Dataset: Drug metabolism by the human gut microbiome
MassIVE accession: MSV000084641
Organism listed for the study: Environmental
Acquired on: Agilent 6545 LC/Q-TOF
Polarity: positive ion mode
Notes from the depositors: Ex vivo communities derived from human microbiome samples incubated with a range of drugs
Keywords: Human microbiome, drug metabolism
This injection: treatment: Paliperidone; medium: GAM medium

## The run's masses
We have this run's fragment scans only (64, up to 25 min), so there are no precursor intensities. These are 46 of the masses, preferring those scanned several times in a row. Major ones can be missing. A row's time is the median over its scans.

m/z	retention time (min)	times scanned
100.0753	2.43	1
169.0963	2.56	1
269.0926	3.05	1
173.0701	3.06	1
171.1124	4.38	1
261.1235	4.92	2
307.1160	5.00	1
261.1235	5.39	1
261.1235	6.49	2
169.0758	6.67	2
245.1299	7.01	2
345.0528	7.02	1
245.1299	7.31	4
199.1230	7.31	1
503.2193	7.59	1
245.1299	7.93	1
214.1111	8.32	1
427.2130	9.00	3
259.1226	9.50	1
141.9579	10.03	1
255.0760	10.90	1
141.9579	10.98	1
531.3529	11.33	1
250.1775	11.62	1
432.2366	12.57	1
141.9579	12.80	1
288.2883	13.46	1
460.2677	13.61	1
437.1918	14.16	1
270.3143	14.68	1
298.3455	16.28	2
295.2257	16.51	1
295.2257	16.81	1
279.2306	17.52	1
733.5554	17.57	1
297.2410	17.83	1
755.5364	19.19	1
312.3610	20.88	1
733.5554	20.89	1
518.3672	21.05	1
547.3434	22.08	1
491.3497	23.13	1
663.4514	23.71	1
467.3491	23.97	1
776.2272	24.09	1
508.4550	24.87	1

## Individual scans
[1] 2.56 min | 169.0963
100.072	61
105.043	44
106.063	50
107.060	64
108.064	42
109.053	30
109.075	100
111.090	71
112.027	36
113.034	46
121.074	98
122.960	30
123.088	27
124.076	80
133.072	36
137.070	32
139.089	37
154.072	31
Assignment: Likely formula C8H12N2O2 ([M+H]+, ion C8H13N2O2+). (p = 0.84).
Peak formulas, by exact mass: m/z 105.043 C6H5N2+; m/z 107.060 C6H7N2+ (C2H6O2 lost); m/z 109.075 C6H9N2+ (C2H4O2 lost); m/z 111.090 C6H11N2+ (C2H2O2 lost); m/z 113.034 C4H5N2O2+ (C4H8 lost); m/z 124.076 C7H10NO+ (CH3NO lost); m/z 137.070 C7H9N2O+ (CH4O lost)

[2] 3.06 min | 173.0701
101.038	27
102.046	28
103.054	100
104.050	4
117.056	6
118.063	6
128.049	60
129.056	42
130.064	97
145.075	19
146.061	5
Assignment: [M+H]+ of C10H8N2O; best candidate, uncertain: quinoline-4-carboxamide, NC(=O)c1ccnc2ccccc12. (p = 0.53). Likely class: Quinolines and derivatives.
Peak formulas, by exact mass: m/z 101.038 C8H5+ (C2H4N2O lost); m/z 103.054 C8H7+ (C2H2N2O lost); m/z 118.063 C8H8N+ (C2HNO lost); m/z 128.049 C9H6N+ (CH3NO lost); m/z 130.064 C9H8N+ (HNCO lost); m/z 145.075 C9H9N2+ (CO lost)
Chance of each structure for C10H8N2O [M+H]+: quinoline-4-carboxamide, NC(=O)c1ccnc2ccccc12: 53%; none of these: 47%

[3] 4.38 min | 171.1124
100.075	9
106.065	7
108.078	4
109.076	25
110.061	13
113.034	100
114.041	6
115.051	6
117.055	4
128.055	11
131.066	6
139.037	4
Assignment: Likely formula C8H14N2O2 ([M+H]+, ion C8H15N2O2+). (p = 0.91).
Peak formulas, by exact mass: m/z 100.075 C5H10NO+ (C3H5NO lost); m/z 106.065 C7H8N+; m/z 109.076 C6H9N2+ (C2H6O2 lost); m/z 113.034 C4H5N2O2+ (C4H10 lost); m/z 115.051 C4H7N2O2+ (C4H8 lost)
Chance of each structure for C8H14N2O2 [M+H]+: 3-methoxy-5-propan-2-yl-2,5-dihydro-1H-pyrazin-6-one, COC1=NC(C(C)C)C(=O)NC1: 10%; 2-methyl-5-propan-2-yl-2,5-dihydropyrazine-3,6-diol, CC1N=C(O)C(C(C)C)N=C1O: 9%; none of these: 81%

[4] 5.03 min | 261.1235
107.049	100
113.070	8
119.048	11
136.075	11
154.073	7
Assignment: Formula C14H16N2O3, ion [M+H]+. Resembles cyclo(tyrosyl-prolyl) (O=C1NC(Cc2ccc(O)cc2)C(=O)N2CCCC12) but not peak for peak; possibly an isomer. Class: Organic acids and derivatives / Carboxylic acids and derivatives.
Peak formulas, by exact mass: m/z 107.049 C7H7O+; m/z 113.070 C5H9N2O+; m/z 119.048 C8H7O+; m/z 136.075 C8H10NO+

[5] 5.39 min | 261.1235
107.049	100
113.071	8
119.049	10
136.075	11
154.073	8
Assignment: [M+H]+ of C14H16N2O3. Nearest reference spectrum cyclo(tyrosyl-prolyl), C1CC2C(=O)NC(Cc3ccc(O)cc3)C(=O)N2C1; the fit is partial, so an isomer is as likely.
Peak formulas, by exact mass: m/z 107.049 C7H7O+; m/z 113.071 C5H9N2O+; m/z 119.049 C8H7O+; m/z 136.075 C8H10NO+

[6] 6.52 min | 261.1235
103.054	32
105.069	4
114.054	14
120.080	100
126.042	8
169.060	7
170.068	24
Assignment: [M+H]+ of C14H16N2O3. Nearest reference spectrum cyclo(Phe-4-Hyp), O=C1NC(Cc2ccccc2)C(=O)N2CC(O)CC12; the fit is partial, so an isomer is as likely.
Peak formulas, by exact mass: m/z 103.054 C8H7+; m/z 105.069 C8H9+; m/z 114.054 C5H8NO2+; m/z 120.080 C8H10N+; m/z 169.060 C7H9N2O3+ (C7H8 lost)

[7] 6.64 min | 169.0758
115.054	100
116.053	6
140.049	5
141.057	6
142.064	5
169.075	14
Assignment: Level 2: Norharman | C11H8N2 | [M+H]+ | c1ccc2c(c1)[nH]c1cnccc12. (Organoheterocyclic compounds / Indoles and derivatives).
Peak formulas, by exact mass: m/z 115.054 C9H7+ (C2H2N2 lost); m/z 140.049 C10H6N+ (CH3N lost); m/z 142.064 C10H8N+ (HCN lost); m/z 169.075 C11H9N2+ precursor

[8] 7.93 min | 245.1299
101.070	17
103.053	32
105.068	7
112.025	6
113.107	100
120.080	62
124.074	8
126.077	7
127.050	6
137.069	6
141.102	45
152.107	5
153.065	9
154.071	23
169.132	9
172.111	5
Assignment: Tentatively cyclo(L-Phe-D-Pro), O=C1NC(Cc2ccccc2)C(=O)N2CCCC12 or a related isomer (C14H16N2O2, [M+H]+). (p = 0.65).
Peak formulas, by exact mass: m/z 101.070 C4H9N2O+; m/z 103.053 C8H7+; m/z 113.107 C6H13N2+; m/z 120.080 C8H10N+; m/z 127.050 C5H7N2O2+; m/z 141.102 C7H13N2O+; m/z 152.107 C9H14NO+ (C5H3NO lost); m/z 153.065 C7H9N2O2+ (C7H8 lost); m/z 172.111 C12H14N+ (C2H3NO2 lost)

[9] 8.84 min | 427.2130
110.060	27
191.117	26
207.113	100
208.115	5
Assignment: Likely Paliperidone, Cc1nc2n(c(=O)c1CCN1CCC(c3noc4cc(F)ccc34)CC1)CCCC2O (C23H27FN4O3, [M+H]+). (p = 0.75). Likely class: Pyridopyrimidines.
Chance of each structure for C23H27FN4O3 [M+H]+: Paliperidone, Cc1nc2n(c(=O)c1CCN1CCC(c3noc4cc(F)ccc34)CC1)CCCC2O: 75%; 7-Hydroxyrisperidone, Cc1nc2n(c(=O)c1CCN1CCC(c3noc4cc(F)ccc34)CC1)CC(O)CC2: 11%; Cc1c(CCN2CCC(c3noc4cc(F)ccc34)CC2)c(=O)n2c([n+]1[O-])CCCC2: 4%; none of these: 10%

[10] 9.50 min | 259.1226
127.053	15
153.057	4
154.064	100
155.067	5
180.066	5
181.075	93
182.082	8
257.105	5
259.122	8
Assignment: Likely formula C18H14N2 ([M+H]+, ion C18H15N2+). (p = 0.96).
Peak formulas, by exact mass: m/z 127.053 C10H7+; m/z 154.064 C11H8N+; m/z 181.075 C12H9N2+ (C6H6 lost); m/z 259.122 C18H15N2+ precursor
Chance of each structure for C18H14N2 [M+H]+: 1-benzyl-9H-pyrido[3,4-b]indole, c1ccc(Cc2nccc3c2[nH]c2ccccc23)cc1: 25%; Marinoquinoline C, c1ccc(Cc2nc3ccccc3c3cc[nH]c23)cc1: 8%; none of these: 67%

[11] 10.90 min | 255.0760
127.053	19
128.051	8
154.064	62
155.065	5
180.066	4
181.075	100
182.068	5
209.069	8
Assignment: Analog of methyl 1-oxo-4-(1H-pyrrol-2-yl)-2H-isoquinoline-3-carboxylate (COC(=O)c1[nH]c(=O)c2ccccc2c1-c1ccc[nH]1); mass difference -14.0157, -CH2. 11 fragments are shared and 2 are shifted. Likely C14H10N2O3, observed as [M+H]+. The scaffold is a hypothesis.
Peak formulas, by exact mass: m/z 127.053 C10H7+; m/z 154.064 C11H8N+; m/z 181.075 C12H9N2+ (C2H2O3 lost); m/z 209.069 C13H9N2O+ (CH2O2 lost)

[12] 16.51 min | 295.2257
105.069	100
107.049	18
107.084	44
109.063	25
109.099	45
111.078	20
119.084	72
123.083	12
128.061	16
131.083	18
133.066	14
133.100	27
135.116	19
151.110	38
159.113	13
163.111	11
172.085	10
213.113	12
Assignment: Likely formula C18H30O3 ([M+H]+, ion C18H31O3+). (p = 0.94).
Peak formulas, by exact mass: m/z 105.069 C8H9+; m/z 107.049 C7H7O+; m/z 107.084 C8H11+; m/z 119.084 C9H11+; m/z 133.100 C10H13+; m/z 135.116 C10H15+; m/z 151.110 C10H15O+; m/z 163.111 C11H15O+

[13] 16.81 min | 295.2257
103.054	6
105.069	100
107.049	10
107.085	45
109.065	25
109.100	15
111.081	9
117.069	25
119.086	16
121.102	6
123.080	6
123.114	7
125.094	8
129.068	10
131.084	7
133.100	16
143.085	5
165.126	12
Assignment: Likely formula C18H30O3 ([M+H]+, ion C18H31O3+). (p = 0.97).
Peak formulas, by exact mass: m/z 103.054 C8H7+; m/z 105.069 C8H9+; m/z 107.049 C7H7O+; m/z 107.085 C8H11+; m/z 109.065 C7H9O+; m/z 109.100 C8H13+; m/z 111.081 C7H11O+; m/z 117.069 C9H9+; m/z 119.086 C9H11+; m/z 121.102 C9H13+; m/z 123.080 C8H11O+; m/z 125.094 C8H13O+; m/z 129.068 C10H9+; m/z 131.084 C10H11+; m/z 133.100 C10H13+; m/z 143.085 C11H11+; m/z 165.126 C11H17O+

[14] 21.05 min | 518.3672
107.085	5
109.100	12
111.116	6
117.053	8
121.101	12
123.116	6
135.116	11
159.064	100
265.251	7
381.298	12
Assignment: Likely formula C27H48O8 ([M+NH4]+, ion C27H52NO8+). (p = 1.00).
Peak formulas, by exact mass: m/z 107.085 C8H11+; m/z 109.100 C8H13+; m/z 111.116 C8H15+; m/z 117.053 C5H9O3+; m/z 121.101 C9H13+; m/z 123.116 C9H15+; m/z 135.116 C10H15+; m/z 159.064 C7H11O4+; m/z 265.251 C18H33O+; m/z 381.298 C23H41O4+
Chance of each structure for C27H48O8 [M+NH4]+: 2,3-diacetyloxypropyl 12-acetyloxyoctadecanoate, CCCCCCC(CCCCCCCCCCC(=O)OCC(COC(C)=O)OC(C)=O)OC(C)=O: 23%; CCCCCCCC(CCCCCCCCCC(=O)OCC(COC(C)=O)OC(C)=O)OC(C)=O: 8%; 2,3-diacetyloxypropyl 10-acetyloxyoctadecanoate, CCCCCCCCC(CCCCCCCCC(=O)OCC(COC(C)=O)OC(C)=O)OC(C)=O: 8%; 2,3-diacetyloxypropyl 9-acetyloxyoctadecanoate, CCCCCCCCCC(CCCCCCCC(=O)OCC(COC(C)=O)OC(C)=O)OC(C)=O: 7%; 1,3-diacetyloxypropan-2-yl 12-acetyloxyoctadecanoate, CCCCCCC(CCCCCCCCCCC(=O)OC(COC(C)=O)COC(C)=O)OC(C)=O: 5%; none of these: 49%

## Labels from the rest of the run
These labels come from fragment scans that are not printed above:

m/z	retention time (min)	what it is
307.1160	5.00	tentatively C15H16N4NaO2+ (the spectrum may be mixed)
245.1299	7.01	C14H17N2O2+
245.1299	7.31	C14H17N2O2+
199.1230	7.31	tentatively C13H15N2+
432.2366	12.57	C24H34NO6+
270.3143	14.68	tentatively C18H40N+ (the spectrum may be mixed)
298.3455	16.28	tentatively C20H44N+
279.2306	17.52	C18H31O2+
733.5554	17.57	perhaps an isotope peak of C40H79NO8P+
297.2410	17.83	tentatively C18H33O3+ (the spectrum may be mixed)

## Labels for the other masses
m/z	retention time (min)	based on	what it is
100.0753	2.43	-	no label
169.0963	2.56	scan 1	probably C8H12N2O2 [M+H]+
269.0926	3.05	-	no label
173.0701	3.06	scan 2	tentatively quinoline-4-carboxamide, C10H8N2O [M+H]+
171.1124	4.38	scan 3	probably C8H14N2O2 [M+H]+
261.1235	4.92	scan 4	tentatively cyclo(tyrosyl-prolyl) or an isomer, C14H16N2O3 [M+H]+
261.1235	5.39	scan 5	tentatively cyclo(tyrosyl-prolyl) or an isomer, C14H16N2O3 [M+H]+
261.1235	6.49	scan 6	tentatively cyclo(Phe-4-Hyp) or an isomer, C14H16N2O3 [M+H]+
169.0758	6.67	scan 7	putatively Norharman, C11H8N2 [M+H]+
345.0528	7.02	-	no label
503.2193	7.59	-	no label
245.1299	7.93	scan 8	tentatively cyclo(L-Phe-D-Pro) or an isomer, C14H16N2O2 [M+H]+
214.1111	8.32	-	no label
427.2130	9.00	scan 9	likely Paliperidone, C23H27FN4O3 [M+H]+
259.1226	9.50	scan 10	probably C18H14N2 [M+H]+
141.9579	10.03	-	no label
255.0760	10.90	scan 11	probably C14H10N2O3 [M+H]+
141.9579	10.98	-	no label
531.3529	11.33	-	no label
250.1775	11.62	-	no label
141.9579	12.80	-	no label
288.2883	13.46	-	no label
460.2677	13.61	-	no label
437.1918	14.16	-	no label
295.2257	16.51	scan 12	probably C18H30O3 [M+H]+
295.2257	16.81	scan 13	probably C18H30O3 [M+H]+
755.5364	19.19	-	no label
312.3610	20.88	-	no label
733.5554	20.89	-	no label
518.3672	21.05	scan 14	probably C27H48O8 [M+NH4]+
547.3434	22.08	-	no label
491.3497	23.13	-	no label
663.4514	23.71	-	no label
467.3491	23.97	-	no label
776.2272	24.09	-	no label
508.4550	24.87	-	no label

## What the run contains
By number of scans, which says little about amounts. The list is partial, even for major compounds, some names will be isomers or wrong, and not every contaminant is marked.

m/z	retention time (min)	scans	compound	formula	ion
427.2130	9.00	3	likely Paliperidone	C23H27FN4O3	[M+H]+
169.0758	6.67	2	putatively Norharman	C11H8N2	[M+H]+
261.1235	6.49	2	tentatively cyclo(Phe-4-Hyp) or an isomer	C14H16N2O3	[M+H]+
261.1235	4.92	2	tentatively cyclo(tyrosyl-prolyl) or an isomer	C14H16N2O3	[M+H]+
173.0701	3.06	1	tentatively quinoline-4-carboxamide	C10H8N2O	[M+H]+
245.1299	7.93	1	tentatively cyclo(L-Phe-D-Pro) or an isomer	C14H16N2O2	[M+H]+